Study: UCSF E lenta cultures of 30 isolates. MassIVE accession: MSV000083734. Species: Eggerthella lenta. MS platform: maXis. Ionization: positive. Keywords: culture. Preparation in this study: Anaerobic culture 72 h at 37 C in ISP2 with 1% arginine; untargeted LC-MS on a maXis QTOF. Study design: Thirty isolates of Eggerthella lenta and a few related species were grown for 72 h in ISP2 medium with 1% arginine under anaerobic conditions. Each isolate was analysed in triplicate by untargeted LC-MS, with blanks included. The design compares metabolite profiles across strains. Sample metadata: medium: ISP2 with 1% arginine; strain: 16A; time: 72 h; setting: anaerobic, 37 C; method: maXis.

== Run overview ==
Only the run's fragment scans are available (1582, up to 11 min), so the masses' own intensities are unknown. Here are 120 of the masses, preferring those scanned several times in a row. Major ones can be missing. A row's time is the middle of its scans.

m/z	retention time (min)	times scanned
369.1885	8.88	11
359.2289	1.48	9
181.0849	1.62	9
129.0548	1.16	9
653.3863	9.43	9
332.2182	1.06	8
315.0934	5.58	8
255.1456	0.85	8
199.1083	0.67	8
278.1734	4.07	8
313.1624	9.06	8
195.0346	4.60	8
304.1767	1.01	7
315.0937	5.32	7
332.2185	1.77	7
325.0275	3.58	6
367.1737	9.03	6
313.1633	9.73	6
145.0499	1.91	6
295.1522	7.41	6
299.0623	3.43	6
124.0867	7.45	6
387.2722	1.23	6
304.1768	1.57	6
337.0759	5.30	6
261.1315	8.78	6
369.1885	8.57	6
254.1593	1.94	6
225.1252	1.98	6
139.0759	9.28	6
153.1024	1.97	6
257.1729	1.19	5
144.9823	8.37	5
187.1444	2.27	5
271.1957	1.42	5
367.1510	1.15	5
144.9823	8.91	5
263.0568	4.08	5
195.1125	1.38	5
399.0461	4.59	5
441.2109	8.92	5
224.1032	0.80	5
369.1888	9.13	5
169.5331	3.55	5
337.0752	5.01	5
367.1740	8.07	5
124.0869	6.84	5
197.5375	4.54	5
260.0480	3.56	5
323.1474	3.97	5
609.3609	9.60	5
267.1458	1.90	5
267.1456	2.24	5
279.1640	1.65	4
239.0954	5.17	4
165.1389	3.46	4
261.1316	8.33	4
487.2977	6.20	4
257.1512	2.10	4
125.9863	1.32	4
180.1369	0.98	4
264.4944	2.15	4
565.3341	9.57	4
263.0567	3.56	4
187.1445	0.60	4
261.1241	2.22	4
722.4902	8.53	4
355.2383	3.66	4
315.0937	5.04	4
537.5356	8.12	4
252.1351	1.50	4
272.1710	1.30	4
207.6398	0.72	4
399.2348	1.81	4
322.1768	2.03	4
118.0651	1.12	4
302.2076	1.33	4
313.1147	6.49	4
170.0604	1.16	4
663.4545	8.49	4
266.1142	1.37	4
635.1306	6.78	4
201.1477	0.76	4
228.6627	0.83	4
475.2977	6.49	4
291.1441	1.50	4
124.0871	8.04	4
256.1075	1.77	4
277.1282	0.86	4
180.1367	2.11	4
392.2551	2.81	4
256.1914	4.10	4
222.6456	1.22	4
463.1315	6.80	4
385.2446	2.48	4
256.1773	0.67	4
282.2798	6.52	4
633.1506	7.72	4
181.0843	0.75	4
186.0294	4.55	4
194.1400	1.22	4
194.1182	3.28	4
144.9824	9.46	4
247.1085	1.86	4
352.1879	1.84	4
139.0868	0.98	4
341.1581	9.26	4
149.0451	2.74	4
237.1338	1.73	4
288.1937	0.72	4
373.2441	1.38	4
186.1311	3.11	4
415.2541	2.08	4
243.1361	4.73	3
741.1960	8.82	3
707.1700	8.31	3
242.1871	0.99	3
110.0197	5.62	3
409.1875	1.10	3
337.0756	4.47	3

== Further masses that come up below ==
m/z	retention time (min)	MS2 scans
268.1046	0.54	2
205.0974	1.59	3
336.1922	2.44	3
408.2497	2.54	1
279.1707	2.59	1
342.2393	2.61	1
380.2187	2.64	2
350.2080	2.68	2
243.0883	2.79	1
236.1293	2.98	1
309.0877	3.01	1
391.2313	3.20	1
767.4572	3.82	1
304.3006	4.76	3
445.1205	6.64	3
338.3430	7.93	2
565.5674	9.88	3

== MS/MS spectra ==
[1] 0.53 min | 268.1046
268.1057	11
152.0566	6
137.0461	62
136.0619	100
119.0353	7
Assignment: [M+H]+ of C10H13N5O4, probably Adenosine, Nc1ncnc2c1ncn2C1OC(CO)C(O)C1O. Confidence 0.79. Class: Purine nucleosides.
Ranked candidates for C10H13N5O4 [M+H]+:
- Adenosine, Nc1ncnc2c1ncn2C1OC(CO)C(O)C1O, p=0.79
- none of these, p=0.21
Peaks:
- 119.0353 C5H3N4+
- 136.0619 C5H6N5+ protonated adenine
- 137.0461 C5H5N4O+
- 152.0566 C5H6N5O+
- 268.1057 precursor

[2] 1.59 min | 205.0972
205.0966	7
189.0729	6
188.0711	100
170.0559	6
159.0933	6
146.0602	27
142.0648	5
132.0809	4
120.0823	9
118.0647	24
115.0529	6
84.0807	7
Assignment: Level 3: C11H12N2O2 | [M+H]+ | Tryptophan or isomer | NC(Cc1c[nH]c2ccccc12)C(=O)O The spectrum does not separate it from O=C(O)CNCc1c[nH]c2ccccc12. Class: Organoheterocyclic compounds > Indoles and derivatives.
Peaks:
- 118.0647 C8H8N+ (loss of C3H5NO2)
- 132.0809 C9H10N+ (loss of C2H3NO2)
- 142.0648 C10H8N+ (loss of CH5NO2)
- 146.0602 C9H8NO+ (loss of C2H5NO)
- 188.0711 C11H10NO2+ (loss of NH3)
- 205.0966 precursor

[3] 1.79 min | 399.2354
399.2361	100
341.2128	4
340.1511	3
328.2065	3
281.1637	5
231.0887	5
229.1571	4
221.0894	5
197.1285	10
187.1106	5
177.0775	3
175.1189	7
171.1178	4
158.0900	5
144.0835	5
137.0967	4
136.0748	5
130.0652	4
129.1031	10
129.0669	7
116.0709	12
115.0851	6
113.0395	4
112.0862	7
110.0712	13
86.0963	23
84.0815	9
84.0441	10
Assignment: Tentatively Pyroglutamylisoleucylarginine, CCC(C)C(NC(=O)C1CCC(=O)N1)C(=O)NC(CCCN=C(N)N)C(=O)O or a related isomer (C17H30N6O5, [M+H]+). Confidence 0.58.
Ranked candidates for C17H30N6O5 [M+H]+:
- Pyroglutamylisoleucylarginine, CCC(C)C(NC(=O)C1CCC(=O)N1)C(=O)NC(CCCN=C(N)N)C(=O)O, p=0.08
- CC(C)CC(NC(=O)C1CCC(=O)N1)C(=O)NC(CCCN=C(N)N)C(=O)O, p=0.06
- none of these, p=0.86
Peaks:
- 84.0441 C4H6NO+
- 84.0815 C5H10N+
- 86.0963 C5H12N+
- 110.0712 C5H8N3+
- 112.0862 C5H10N3+
- 113.0395 C9H5+
- 116.0709 C5H10NO2+
- 129.0669 C5H9N2O2+
- 129.1031 C6H13N2O+
- 130.0652 C9H8N+
- 136.0748 C6H8N4+•
- 137.0967 C9H13O+
- 171.1178 C13H15+
- 175.1189 C6H15N4O2+
- 177.0775 C8H9N4O+
- 187.1106 C11H13N3+•
- 197.1285 C10H17N2O2+
- 221.0894 C6H13N4O5+
- 229.1571 C14H19N3+•
- 399.2361 precursor

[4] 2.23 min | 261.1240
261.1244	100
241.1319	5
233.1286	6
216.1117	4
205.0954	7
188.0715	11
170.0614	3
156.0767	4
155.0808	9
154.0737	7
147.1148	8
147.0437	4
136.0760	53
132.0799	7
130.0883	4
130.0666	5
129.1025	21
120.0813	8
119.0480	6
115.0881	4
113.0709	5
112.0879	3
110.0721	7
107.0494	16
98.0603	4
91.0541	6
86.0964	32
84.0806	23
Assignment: Tentatively cyclo(tyrosyl-prolyl), O=C1NC(Cc2ccc(O)cc2)C(=O)N2CCCC12 or a related isomer (C14H16N2O3, [M+H]+). Confidence 0.66.
Peaks:
- 84.0806 C5H10N+
- 86.0964 C5H12N+
- 91.0541 C7H7+
- 98.0603 C5H8NO+
- 107.0494 C7H7O+
- 113.0709 C5H9N2O+
- 120.0813 C8H10N+
- 129.1025 C6H13N2O+
- 136.0760 C8H10NO+
- 147.0437 C9H7O2+
- 154.0737 C7H10N2O2+•
- 155.0808 C7H11N2O2+
- 170.0614 C11H8NO+ (loss of C3H9NO2)
- 188.0715 C11H10NO2+ (loss of C3H7NO)
- 233.1286 C13H17N2O2+ (loss of CO)
- 261.1244 precursor

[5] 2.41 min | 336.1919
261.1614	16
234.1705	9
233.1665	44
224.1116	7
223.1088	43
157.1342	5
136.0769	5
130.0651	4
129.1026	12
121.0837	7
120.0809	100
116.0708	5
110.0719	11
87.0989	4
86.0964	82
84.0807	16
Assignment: Tentatively Leu-Phe-Gly, CC(C)CC(N)C(=O)NC(Cc1ccccc1)C(=O)NCC(=O)O or a related isomer (C17H25N3O4, [M+H]+). Confidence 0.52. Class: Polypeptides.
Ranked candidates for C17H25N3O4 [M+H]+:
- Leu-Phe-Gly, CC(C)CC(N)C(=O)NC(Cc1ccccc1)C(=O)NCC(=O)O, p=0.38
- Ile-Phe-Gly, CCC(C)C(N)C(=O)NC(Cc1ccccc1)C(=O)NCC(=O)O, p=0.07
- none of these, p=0.55
Peaks:
- 84.0807 C5H10N+
- 86.0964 C5H12N+
- 110.0719 C5H8N3+
- 116.0708 C5H10NO2+
- 120.0809 C8H10N+
- 129.1026 C6H13N2O+
- 130.0651 C9H8N+
- 136.0769 C8H10NO+
- 157.1342 C8H17N2O+
- 223.1088 C11H15N2O3+
- 233.1665 C14H21N2O+
- 261.1614 C15H21N2O2+ (loss of C2H5NO2)

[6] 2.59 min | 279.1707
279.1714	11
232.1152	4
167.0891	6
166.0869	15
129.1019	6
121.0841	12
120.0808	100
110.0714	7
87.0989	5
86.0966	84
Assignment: Tentatively H-Leu-Phe-OH, CC(C)CC(N)C(=O)NC(Cc1ccccc1)C(=O)O or a related isomer (C15H22N2O3, [M+H]+). Confidence 0.67. Class: Carboxylic acids and derivatives.
Ranked candidates for C15H22N2O3 [M+H]+:
- H-Leu-Phe-OH, CC(C)CC(N)C(=O)NC(Cc1ccccc1)C(=O)O, p=0.30
- Phenylalanylisoleucine, CCC(C)C(NC(=O)C(N)Cc1ccccc1)C(=O)O, p=0.11
- H-Ile-Phe, CCC(C)C(N)C(=O)NC(Cc1ccccc1)C(=O)O, p=0.08
- H-Phe-Leu-OH, CC(C)CC(NC(=O)C(N)Cc1ccccc1)C(=O)O, p=0.03
- none of these, p=0.48
Peaks:
- 86.0966 C5H12N+
- 120.0808 C8H10N+
- 129.1019 C6H13N2O+
- 166.0869 C9H12NO2+
- 279.1714 precursor

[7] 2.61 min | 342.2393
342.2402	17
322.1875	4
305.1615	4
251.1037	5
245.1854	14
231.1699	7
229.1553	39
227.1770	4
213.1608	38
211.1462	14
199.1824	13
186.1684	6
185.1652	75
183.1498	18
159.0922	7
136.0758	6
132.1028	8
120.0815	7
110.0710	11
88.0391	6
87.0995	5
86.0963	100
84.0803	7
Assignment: Tentatively diprotin A, CCC(C)C(N)C(=O)N1CCCC1C(=O)NC(C(=O)O)C(C)CC or a related isomer (C17H31N3O4, [M+H]+). Confidence 0.58.
Ranked candidates for C17H31N3O4 [M+H]+:
- diprotin A, CCC(C)C(N)C(=O)N1CCCC1C(=O)NC(C(=O)O)C(C)CC, p=0.15
- none of these, p=0.85
Peaks:
- 84.0803 C5H10N+
- 86.0963 C5H12N+
- 88.0391 C3H6NO2+
- 110.0710 C5H8N3+
- 120.0815 C8H10N+
- 132.1028 C6H14NO2+
- 136.0758 C8H10NO+
- 159.0922 C10H11N2+
- 183.1498 C10H19N2O+
- 185.1652 C10H21N2O+
- 213.1608 C11H21N2O2+
- 227.1770 C12H23N2O2+
- 229.1553 C11H21N2O3+
- 231.1699 C11H23N2O3+
- 245.1854 C12H25N2O3+ (loss of C5H7NO)
- 342.2402 precursor

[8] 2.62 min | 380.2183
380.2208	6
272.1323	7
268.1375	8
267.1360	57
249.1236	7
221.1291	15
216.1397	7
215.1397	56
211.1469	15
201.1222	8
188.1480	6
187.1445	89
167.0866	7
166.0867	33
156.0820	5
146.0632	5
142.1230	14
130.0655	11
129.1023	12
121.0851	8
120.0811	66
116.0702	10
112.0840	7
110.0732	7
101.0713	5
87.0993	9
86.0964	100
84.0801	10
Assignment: Tentatively Ile-Thr-Phe, CCC(C)C(N)C(=O)NC(C(=O)NC(Cc1ccccc1)C(=O)O)C(C)O or a related isomer (C19H29N3O5, [M+H]+). Confidence 0.53. Class: Polypeptides.
Peaks:
- 84.0801 C5H10N+
- 86.0964 C5H12N+
- 101.0713 C4H9N2O+
- 116.0702 C5H10NO2+
- 120.0811 C8H10N+
- 129.1023 C6H13N2O+
- 130.0655 C9H8N+
- 142.1230 C8H16NO+
- 156.0820 C11H10N+
- 166.0867 C9H12NO2+
- 167.0866 C13H11+
- 187.1445 C9H19N2O2+
- 215.1397 C10H19N2O3+
- 216.1397 C14H18NO+
- 221.1291 C12H17N2O2+
- 249.1236 C13H17N2O3+
- 267.1360 C13H19N2O4+
- 380.2208 precursor

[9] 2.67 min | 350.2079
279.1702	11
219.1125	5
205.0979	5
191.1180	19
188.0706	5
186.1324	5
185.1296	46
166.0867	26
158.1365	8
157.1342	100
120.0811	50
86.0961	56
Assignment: Tentatively Ala-Leu-Phe, CC(C)CC(NC(=O)C(C)N)C(=O)NC(Cc1ccccc1)C(=O)O or a related isomer (C18H27N3O4, [M+H]+). Confidence 0.53. Class: Polypeptides.
Ranked candidates for C18H27N3O4 [M+H]+:
- Ala-Leu-Phe, CC(C)CC(NC(=O)C(C)N)C(=O)NC(Cc1ccccc1)C(=O)O, p=0.40
- Ala-Ile-Phe, CCC(C)C(NC(=O)C(C)N)C(=O)NC(Cc1ccccc1)C(=O)O, p=0.04
- Ala-Phe-Leu, CC(C)CC(NC(=O)C(Cc1ccccc1)NC(=O)C(C)N)C(=O)O, p=0.03
- none of these, p=0.53
Peaks:
- 86.0961 C5H12N+
- 120.0811 C8H10N+
- 157.1342 C8H17N2O+
- 166.0867 C9H12NO2+
- 185.1296 C9H17N2O2+
- 188.0706 C11H10NO2+
- 191.1180 C11H15N2O+
- 205.0979 C11H13N2O2+
- 219.1125 C12H15N2O2+
- 279.1702 C15H23N2O3+ (loss of C3H5NO)

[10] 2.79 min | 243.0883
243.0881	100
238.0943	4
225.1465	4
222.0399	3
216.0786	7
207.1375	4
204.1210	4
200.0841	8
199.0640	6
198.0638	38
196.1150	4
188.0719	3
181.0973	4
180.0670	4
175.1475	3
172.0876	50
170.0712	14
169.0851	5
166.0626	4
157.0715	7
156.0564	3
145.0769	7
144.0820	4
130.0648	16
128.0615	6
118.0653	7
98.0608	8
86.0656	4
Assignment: [M+H]+ of C12H10N4O2; best candidate, uncertain: lumichrome, Cc1cc2nc3[nH]c(=O)[nH]c(=O)c3nc2cc1C. Confidence 0.61. Class: Pteridines and derivatives.
Ranked candidates for C12H10N4O2 [M+H]+:
- lumichrome, Cc1cc2nc3[nH]c(=O)[nH]c(=O)c3nc2cc1C, p=0.61
- none of these, p=0.39
Peaks:
- 118.0653 C8H8N+
- 128.0615 C10H8+•
- 130.0648 C9H8N+
- 144.0820 C10H10N+ (loss of C2HN3O2)
- 145.0769 C9H9N2+ (loss of C3H2N2O2)
- 156.0564 C9H6N3+ (loss of C3H5NO2)
- 170.0712 C10H8N3+ (loss of C2H3NO2)
- 172.0876 C10H10N3+ (loss of C2HNO2)
- 188.0719 C11H10NO2+ (loss of CHN3)
- 243.0881 precursor

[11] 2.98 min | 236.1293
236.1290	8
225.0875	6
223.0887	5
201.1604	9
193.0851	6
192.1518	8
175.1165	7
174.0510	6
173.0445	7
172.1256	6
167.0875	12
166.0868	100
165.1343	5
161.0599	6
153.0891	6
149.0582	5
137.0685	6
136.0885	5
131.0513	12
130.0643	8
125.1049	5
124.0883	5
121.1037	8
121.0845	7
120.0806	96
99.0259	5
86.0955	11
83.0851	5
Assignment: Tentatively Phe-C4:0, CCCC(=O)NC(Cc1ccccc1)C(=O)O or a related isomer (C13H17NO3, [M+H]+). Confidence 0.58. Class: Carboxylic acids and derivatives.
Ranked candidates for C13H17NO3 [M+H]+:
- Phe-C4:0, CCCC(=O)NC(Cc1ccccc1)C(=O)O, p=0.42
- 2-(2-methylpropanoylamino)-3-phenylpropanoic acid, CC(C)C(=O)NC(Cc1ccccc1)C(=O)O, p=0.06
- none of these, p=0.52
Peaks:
- 83.0851 C6H11+
- 120.0806 C8H10N+
- 161.0599 C10H9O2+ (loss of C3H9NO)
- 166.0868 C9H12NO2+ (loss of C4H6O)
- 193.0851 C11H13O3+ (loss of C2H5N)
- 236.1290 precursor

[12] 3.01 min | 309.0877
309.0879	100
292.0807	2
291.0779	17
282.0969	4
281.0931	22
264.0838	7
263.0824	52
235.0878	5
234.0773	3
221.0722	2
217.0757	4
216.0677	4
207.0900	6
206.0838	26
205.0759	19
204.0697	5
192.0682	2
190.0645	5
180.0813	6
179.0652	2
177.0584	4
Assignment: [M+H]+ of C17H12N2O4; best candidate, uncertain: Flazin, O=C(O)c1cc2c([nH]c3ccccc32)c(-c2ccc(CO)o2)n1. Confidence 0.52.
Ranked candidates for C17H12N2O4 [M+H]+:
- Flazin, O=C(O)c1cc2c([nH]c3ccccc32)c(-c2ccc(CO)o2)n1, p=0.52
- O=C1c2ncccc2-c2[nH]c(=O)c3cc(CO)c(CO)cc3c21, p=0.03
- none of these, p=0.45
Peaks:
- 180.0813 C13H10N+
- 190.0645 C14H8N+
- 204.0697 C14H8N2+•
- 205.0759 C14H9N2+
- 206.0838 C14H10N2+•
- 217.0757 C15H9N2+ (loss of C2H4O4)
- 221.0722 C14H9N2O+ (loss of C3H4O3)
- 235.0878 C15H11N2O+ (loss of C2H2O3)
- 263.0824 C16H11N2O2+ (loss of CH2O2)
- 281.0931 C16H13N2O3+ (loss of CO)
- 291.0779 C17H11N2O3+ (loss of H2O)
- 309.0879 precursor

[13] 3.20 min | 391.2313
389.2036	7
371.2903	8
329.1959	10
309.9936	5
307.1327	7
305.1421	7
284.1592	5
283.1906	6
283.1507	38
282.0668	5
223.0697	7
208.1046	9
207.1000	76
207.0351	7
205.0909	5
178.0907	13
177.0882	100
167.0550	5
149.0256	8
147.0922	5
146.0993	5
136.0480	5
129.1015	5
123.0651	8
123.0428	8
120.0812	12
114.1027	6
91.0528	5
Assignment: [M+H]+ of C15H30N6O6, probably Hexa(methoxymethyl)melamine, COCN(COC)c1nc(N(COC)COC)nc(N(COC)COC)n1. Confidence 0.79. Class: Organonitrogen compounds.
Ranked candidates for C15H30N6O6 [M+H]+:
- Hexa(methoxymethyl)melamine, COCN(COC)c1nc(N(COC)COC)nc(N(COC)COC)n1, p=0.79
- COCN(Cc1nc(N(COC)COC)nc(N(COC)COC)n1)OC, p=0.03
- none of these, p=0.18
Peaks:
- 114.1027 C5H12N3+
- 120.0812 C8H10N+
- 123.0651 C4H11O4+
- 147.0922 C9H11N2+
- 167.0550 C5H11O6+
- 207.0351 C4H7N4O6+
- 207.1000 C8H11N6O+

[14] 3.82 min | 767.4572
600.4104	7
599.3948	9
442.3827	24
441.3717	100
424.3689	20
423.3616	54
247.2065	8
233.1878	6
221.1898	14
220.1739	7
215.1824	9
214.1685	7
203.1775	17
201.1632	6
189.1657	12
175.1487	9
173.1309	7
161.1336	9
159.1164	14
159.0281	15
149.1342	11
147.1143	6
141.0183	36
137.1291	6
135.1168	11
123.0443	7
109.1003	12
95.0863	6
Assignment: [M+H]+ of C41H66O13; probably Soyasaponin IV, CC1(C)CC(O)C2(C)CCC3(C)C(=CCC4C5(C)CCC(OC6OC(C(=O)O)C(O)C(O)C6OC6OCC(O)C(O)C6O)C(C)(CO)C5CCC43C)C2C1 or a near isomer. Confidence 0.79.
Ranked candidates for C41H66O13 [M+H]+:
- Soyasaponin IV, CC1(C)CC(O)C2(C)CCC3(C)C(=CCC4C5(C)CCC(OC6OC(C(=O)O)C(O)C(O)C6OC6OCC(O)C(O)C6O)C(C)(CO)C5CCC43C)C2C1, p=0.17
- CC1(C)CC(O)C2(C)CCC3(C)C(=CCC4C5(C)CCC(OC6OC(C(=O)O)C(O)C(O)C6OC6OC(CO)C(O)C6O)C(C)(CO)C5CCC43C)C2C1, p=0.03
- none of these, p=0.80
Peaks:
- 95.0863 C7H11+
- 123.0443 C7H7O2+
- 135.1168 C10H15+
- 141.0183 C6H5O4+
- 159.1164 C12H15+
- 161.1336 C12H17+
- 175.1487 C13H19+
- 201.1632 C15H21+
- 221.1898 C15H25O+
- 247.2065 C17H27O+
- 423.3616 C30H47O+
- 424.3689 C30H48O+•
- 441.3717 C30H49O2+
- 442.3827 C30H50O2+•
- 599.3948 C36H55O7+

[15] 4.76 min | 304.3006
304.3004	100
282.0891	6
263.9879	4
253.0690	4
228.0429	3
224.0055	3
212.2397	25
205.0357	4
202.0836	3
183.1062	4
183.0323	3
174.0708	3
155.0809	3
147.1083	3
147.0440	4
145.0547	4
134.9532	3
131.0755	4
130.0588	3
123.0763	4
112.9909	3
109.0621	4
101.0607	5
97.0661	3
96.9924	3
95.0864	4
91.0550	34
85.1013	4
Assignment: Tentatively Benzododecinium, CCCCCCCCCCCC[N+](C)(C)Cc1ccccc1 or a related isomer (C21H38N, [M]+).

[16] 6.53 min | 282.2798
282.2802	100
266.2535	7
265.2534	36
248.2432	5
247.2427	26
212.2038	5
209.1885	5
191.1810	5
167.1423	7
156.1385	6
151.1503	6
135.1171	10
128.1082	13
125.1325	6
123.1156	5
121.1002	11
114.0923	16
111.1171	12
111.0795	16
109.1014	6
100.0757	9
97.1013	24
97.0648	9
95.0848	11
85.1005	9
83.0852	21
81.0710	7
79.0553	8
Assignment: Tentative: FA 18:1 amide (C18H35NO, [M+H]+). Double-bond position and branching are not determined.
Peaks:
- 81.0710 C6H9+
- 83.0852 C6H11+
- 85.1005 C6H13+
- 95.0848 C7H11+
- 97.0648 C6H9O+
- 97.1013 C7H13+
- 100.0757 C5H10NO+
- 109.1014 C8H13+
- 111.1171 C8H15+
- 114.0923 C6H12NO+
- 125.1325 C9H17+
- 128.1082 C7H14NO+
- 135.1171 C10H15+
- 156.1385 C9H18NO+
- 167.1423 C11H19O+
- 247.2427 C18H31+ (loss of H2O + NH3)
- 265.2534 C18H33O+ (loss of NH3)
- 282.2802 precursor

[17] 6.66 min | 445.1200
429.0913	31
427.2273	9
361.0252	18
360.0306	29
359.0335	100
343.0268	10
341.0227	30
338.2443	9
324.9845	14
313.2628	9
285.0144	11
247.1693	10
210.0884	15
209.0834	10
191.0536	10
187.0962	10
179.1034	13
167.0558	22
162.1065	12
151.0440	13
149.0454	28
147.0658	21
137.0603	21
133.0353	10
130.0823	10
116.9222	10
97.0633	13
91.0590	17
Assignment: Tentatively alacepril, CC(=O)SCC(C)C(=O)N1CCCC1C(=O)NC(Cc1ccccc1)C(=O)O or a related isomer (C20H26N2O5S, [M+K]+). A better scan would help confirm this. Confidence 0.57.
Peaks:
- 137.0603 C8H9O2+
- 147.0658 C6H11O4+
- 149.0454 C5H9O5+
- 179.1034 C6H15N2O4+
- 187.0962 C9H15O4+
- 191.0536 C11H11OS+
- 210.0884 C9H17KNO2+
- 247.1693 C16H23O2+
- 285.0144 C17H10KS+
- 359.0335 C16H16KO5S+ (loss of C4H10N2)
- 360.0306 C15H15KNO5S+ (loss of C5H11N)
- 361.0252 C14H14KN2O5S+ (loss of C6H12)
- 429.0913 C19H22KN2O5S+ (loss of CH4)

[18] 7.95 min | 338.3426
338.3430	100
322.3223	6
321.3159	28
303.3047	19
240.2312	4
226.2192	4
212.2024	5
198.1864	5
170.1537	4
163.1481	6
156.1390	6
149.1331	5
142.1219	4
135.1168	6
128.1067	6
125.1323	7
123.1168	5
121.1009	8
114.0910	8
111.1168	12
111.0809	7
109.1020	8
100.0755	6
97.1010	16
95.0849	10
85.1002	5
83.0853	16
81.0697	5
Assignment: [M+H]+ of FA 22:1 amide, C22H43NO; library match, given at the level the spectrum supports. Double-bond position and branching are not determined. Belongs to fatty acid amide.
Peaks:
- 81.0697 C6H9+
- 83.0853 C6H11+
- 95.0849 C7H11+
- 97.1010 C7H13+
- 100.0755 C5H10NO+
- 109.1020 C8H13+
- 111.0809 C7H11O+
- 111.1168 C8H15+
- 114.0910 C6H12NO+
- 121.1009 C9H13+
- 123.1168 C9H15+
- 125.1323 C9H17+
- 128.1067 C7H14NO+
- 135.1168 C10H15+
- 142.1219 C8H16NO+
- 149.1331 C11H17+
- 156.1390 C9H18NO+
- 163.1481 C12H19+
- 170.1537 C10H20NO+
- 198.1864 C12H24NO+
- 212.2024 C13H26NO+
- 240.2312 C15H30NO+ (loss of C7H14)
- 303.3047 C22H39+ (loss of H2O + NH3)
- 321.3159 C22H41O+ (loss of NH3)
- 338.3430 precursor

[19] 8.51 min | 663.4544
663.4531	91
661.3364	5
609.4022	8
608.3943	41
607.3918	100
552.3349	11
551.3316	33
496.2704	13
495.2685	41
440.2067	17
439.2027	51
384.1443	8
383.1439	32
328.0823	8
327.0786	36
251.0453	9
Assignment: [M+H]+ of Tris(2,4-di-tert-butylphenyl)phosphate (C42H63O4P); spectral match. CC(C)(C)c1ccc(OP(=O)(Oc2ccc(C(C)(C)C)cc2C(C)(C)C)Oc2ccc(C(C)(C)C)cc2C(C)(C)C)c(C(C)(C)C)c1. Belongs to Organic acids and derivatives / Organic phosphoric acids and derivatives.
Peaks:
- 327.0786 C18H16O4P+
- 383.1439 C22H24O4P+
- 439.2027 C26H32O4P+
- 495.2685 C30H40O4P+
- 551.3316 C34H48O4P+
- 607.3918 C38H56O4P+ (loss of C4H8)
- 663.4531 precursor

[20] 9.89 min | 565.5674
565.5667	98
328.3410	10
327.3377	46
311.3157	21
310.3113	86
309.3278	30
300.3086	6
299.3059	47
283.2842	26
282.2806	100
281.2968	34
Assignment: [M+H]+ of C36H72N2O2; probably N-[2-(hexadecanoylamino)ethyl]octadecanamide, CCCCCCCCCCCCCCCCCC(=O)NCCNC(=O)CCCCCCCCCCCCCCC or a near isomer. Confidence 0.72.
Peaks:
- 281.2968 C18H37N2+
- 282.2806 C18H36NO+
- 299.3059 C18H39N2O+
- 309.3278 C20H41N2+
- 310.3113 C20H40NO+
- 327.3377 C20H43N2O+
- 565.5667 precursor

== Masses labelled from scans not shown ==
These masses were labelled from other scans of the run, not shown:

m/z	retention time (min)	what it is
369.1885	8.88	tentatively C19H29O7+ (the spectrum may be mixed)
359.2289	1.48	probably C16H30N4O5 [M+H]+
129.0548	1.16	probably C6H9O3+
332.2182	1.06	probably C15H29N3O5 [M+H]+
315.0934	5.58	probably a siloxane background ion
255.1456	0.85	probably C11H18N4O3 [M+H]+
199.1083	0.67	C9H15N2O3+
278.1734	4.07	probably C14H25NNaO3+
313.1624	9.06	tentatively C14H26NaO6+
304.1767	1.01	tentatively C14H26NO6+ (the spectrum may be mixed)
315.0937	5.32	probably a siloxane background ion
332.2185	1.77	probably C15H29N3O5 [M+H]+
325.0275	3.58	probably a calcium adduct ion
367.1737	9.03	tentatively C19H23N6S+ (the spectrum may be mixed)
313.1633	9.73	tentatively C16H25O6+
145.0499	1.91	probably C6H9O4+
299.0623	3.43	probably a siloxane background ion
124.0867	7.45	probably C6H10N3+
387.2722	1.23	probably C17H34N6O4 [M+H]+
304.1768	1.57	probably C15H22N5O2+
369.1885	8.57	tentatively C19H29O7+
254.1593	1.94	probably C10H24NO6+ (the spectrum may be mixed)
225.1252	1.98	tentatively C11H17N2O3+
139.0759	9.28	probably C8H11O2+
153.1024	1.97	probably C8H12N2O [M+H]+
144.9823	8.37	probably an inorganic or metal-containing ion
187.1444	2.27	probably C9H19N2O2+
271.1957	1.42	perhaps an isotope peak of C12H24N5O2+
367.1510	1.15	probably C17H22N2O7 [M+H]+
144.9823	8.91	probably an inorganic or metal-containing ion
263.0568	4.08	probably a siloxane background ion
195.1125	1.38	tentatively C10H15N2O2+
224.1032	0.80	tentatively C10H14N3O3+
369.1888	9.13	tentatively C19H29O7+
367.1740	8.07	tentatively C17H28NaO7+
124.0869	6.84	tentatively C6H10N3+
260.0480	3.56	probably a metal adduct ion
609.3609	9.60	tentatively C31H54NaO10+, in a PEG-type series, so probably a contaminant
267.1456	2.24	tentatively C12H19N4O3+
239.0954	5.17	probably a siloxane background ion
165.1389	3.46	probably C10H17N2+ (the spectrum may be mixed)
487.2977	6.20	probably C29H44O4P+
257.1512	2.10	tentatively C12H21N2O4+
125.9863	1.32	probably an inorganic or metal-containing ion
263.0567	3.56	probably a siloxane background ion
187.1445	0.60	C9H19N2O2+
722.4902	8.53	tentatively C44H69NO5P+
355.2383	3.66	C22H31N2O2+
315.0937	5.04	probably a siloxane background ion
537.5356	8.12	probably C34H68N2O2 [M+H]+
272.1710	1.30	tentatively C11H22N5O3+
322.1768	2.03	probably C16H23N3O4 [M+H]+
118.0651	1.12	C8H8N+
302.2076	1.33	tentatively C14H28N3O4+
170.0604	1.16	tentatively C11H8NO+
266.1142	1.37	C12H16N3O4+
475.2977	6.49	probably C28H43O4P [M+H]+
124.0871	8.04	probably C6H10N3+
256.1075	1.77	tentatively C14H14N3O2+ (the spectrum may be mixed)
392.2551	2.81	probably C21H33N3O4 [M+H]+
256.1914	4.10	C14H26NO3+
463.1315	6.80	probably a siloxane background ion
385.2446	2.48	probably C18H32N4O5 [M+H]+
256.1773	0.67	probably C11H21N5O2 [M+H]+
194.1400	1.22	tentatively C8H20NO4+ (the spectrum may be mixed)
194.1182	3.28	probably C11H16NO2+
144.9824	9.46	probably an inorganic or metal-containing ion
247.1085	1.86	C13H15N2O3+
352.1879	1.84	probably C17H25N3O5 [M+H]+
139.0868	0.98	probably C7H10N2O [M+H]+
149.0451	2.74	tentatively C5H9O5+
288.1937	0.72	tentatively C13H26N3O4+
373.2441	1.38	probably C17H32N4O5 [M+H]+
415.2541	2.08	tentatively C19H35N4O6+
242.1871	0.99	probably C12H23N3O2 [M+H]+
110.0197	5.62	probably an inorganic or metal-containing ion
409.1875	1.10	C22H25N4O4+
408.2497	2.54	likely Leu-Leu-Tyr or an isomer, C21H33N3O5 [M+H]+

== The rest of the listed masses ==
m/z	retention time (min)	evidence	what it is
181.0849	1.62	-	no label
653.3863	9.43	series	likely an ethoxylated polymer, one of a series with steps of C2H4O
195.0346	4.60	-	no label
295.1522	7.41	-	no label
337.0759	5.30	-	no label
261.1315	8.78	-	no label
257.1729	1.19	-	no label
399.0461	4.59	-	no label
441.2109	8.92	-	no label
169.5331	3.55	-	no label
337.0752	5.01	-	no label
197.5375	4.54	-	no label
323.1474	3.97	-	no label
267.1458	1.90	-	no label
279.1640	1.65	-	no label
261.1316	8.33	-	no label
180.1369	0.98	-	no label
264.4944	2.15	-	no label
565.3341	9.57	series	likely an ethoxylated polymer, one of a series with steps of C2H4O
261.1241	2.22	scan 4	tentatively cyclo(tyrosyl-prolyl) or an isomer, C14H16N2O3 [M+H]+
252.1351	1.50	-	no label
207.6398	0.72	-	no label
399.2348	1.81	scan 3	tentatively Pyroglutamylisoleucylarginine or an isomer, C17H30N6O5 [M+H]+
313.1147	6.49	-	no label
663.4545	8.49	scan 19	putatively Tris(2,4-di-tert-butylphenyl)phosphate, C42H63O4P [M+H]+, usually a lab contaminant
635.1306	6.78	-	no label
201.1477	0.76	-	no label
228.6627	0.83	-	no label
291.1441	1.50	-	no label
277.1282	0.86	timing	probably [M+Na]+ of the molecule that gives 255.1456 (C11H18N4O3)
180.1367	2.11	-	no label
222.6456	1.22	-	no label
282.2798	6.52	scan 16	tentatively FA 18:1 amide or an isomer, C18H35NO [M+H]+, usually a lab contaminant
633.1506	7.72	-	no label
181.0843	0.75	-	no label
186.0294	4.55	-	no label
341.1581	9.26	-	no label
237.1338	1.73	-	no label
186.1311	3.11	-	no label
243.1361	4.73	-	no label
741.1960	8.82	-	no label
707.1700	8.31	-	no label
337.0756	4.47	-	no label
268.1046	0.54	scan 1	likely Adenosine, C10H13N5O4 [M+H]+
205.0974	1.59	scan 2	tentatively Tryptophan or an isomer, C11H12N2O2 [M+H]+
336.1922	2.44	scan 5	tentatively Leu-Phe-Gly or an isomer, C17H25N3O4 [M+H]+
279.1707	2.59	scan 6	tentatively H-Leu-Phe-OH or an isomer, C15H22N2O3 [M+H]+
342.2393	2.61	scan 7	tentatively diprotin A or an isomer, C17H31N3O4 [M+H]+
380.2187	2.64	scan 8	tentatively Ile-Thr-Phe or an isomer, C19H29N3O5 [M+H]+
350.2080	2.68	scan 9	tentatively Ala-Leu-Phe or an isomer, C18H27N3O4 [M+H]+
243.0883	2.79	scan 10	tentatively lumichrome, C12H10N4O2 [M+H]+
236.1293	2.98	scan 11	tentatively Phe-C4:0 or an isomer, C13H17NO3 [M+H]+
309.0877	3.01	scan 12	tentatively Flazin, C17H12N2O4 [M+H]+
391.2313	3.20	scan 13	likely Hexa(methoxymethyl)melamine, C15H30N6O6 [M+H]+, usually a lab contaminant
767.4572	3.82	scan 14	likely Soyasaponin IV or an isomer, C41H66O13 [M+H]+
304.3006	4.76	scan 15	tentatively Benzododecinium or an isomer, C21H38N [M]+, usually a lab contaminant
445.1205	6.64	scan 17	tentatively alacepril or an isomer, C20H26N2O5S [M+K]+
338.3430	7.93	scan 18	putatively FA 22:1 amide, C22H43NO [M+H]+, usually a lab contaminant
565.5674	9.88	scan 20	likely N-[2-(hexadecanoylamino)ethyl]octadecanamide or an isomer, C36H72N2O2 [M+H]+, usually a lab contaminant

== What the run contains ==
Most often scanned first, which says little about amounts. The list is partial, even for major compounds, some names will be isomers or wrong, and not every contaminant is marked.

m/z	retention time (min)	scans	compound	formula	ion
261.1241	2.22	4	tentatively cyclo(tyrosyl-prolyl) or an isomer	C14H16N2O3	[M+H]+
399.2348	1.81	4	tentatively Pyroglutamylisoleucylarginine or an isomer	C17H30N6O5	[M+H]+
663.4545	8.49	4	putatively Tris(2,4-di-tert-butylphenyl)phosphate, usually a lab contaminant	C42H63O4P	[M+H]+
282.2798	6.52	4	tentatively FA 18:1 amide or an isomer, usually a lab contaminant	C18H35NO	[M+H]+
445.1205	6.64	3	tentatively alacepril or an isomer	C20H26N2O5S	[M+K]+
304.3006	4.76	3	tentatively Benzododecinium or an isomer, usually a lab contaminant	C21H38N	[M]+
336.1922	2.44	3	tentatively Leu-Phe-Gly or an isomer	C17H25N3O4	[M+H]+
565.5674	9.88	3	likely N-[2-(hexadecanoylamino)ethyl]octadecanamide or an isomer, usually a lab contaminant	C36H72N2O2	[M+H]+
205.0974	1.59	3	tentatively Tryptophan or an isomer	C11H12N2O2	[M+H]+
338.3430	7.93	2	putatively FA 22:1 amide, usually a lab contaminant	C22H43NO	[M+H]+
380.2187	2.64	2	tentatively Ile-Thr-Phe or an isomer	C19H29N3O5	[M+H]+
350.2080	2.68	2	tentatively Ala-Leu-Phe or an isomer	C18H27N3O4	[M+H]+
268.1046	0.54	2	likely Adenosine	C10H13N5O4	[M+H]+
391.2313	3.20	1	likely Hexa(methoxymethyl)melamine, usually a lab contaminant	C15H30N6O6	[M+H]+
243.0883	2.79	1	tentatively lumichrome	C12H10N4O2	[M+H]+
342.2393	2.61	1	tentatively diprotin A or an isomer	C17H31N3O4	[M+H]+
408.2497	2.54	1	likely Leu-Leu-Tyr or an isomer	C21H33N3O5	[M+H]+
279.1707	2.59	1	tentatively H-Leu-Phe-OH or an isomer	C15H22N2O3	[M+H]+
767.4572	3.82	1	likely Soyasaponin IV or an isomer	C41H66O13	[M+H]+
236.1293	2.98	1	tentatively Phe-C4:0 or an isomer	C13H17NO3	[M+H]+
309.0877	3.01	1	tentatively Flazin	C17H12N2O4	[M+H]+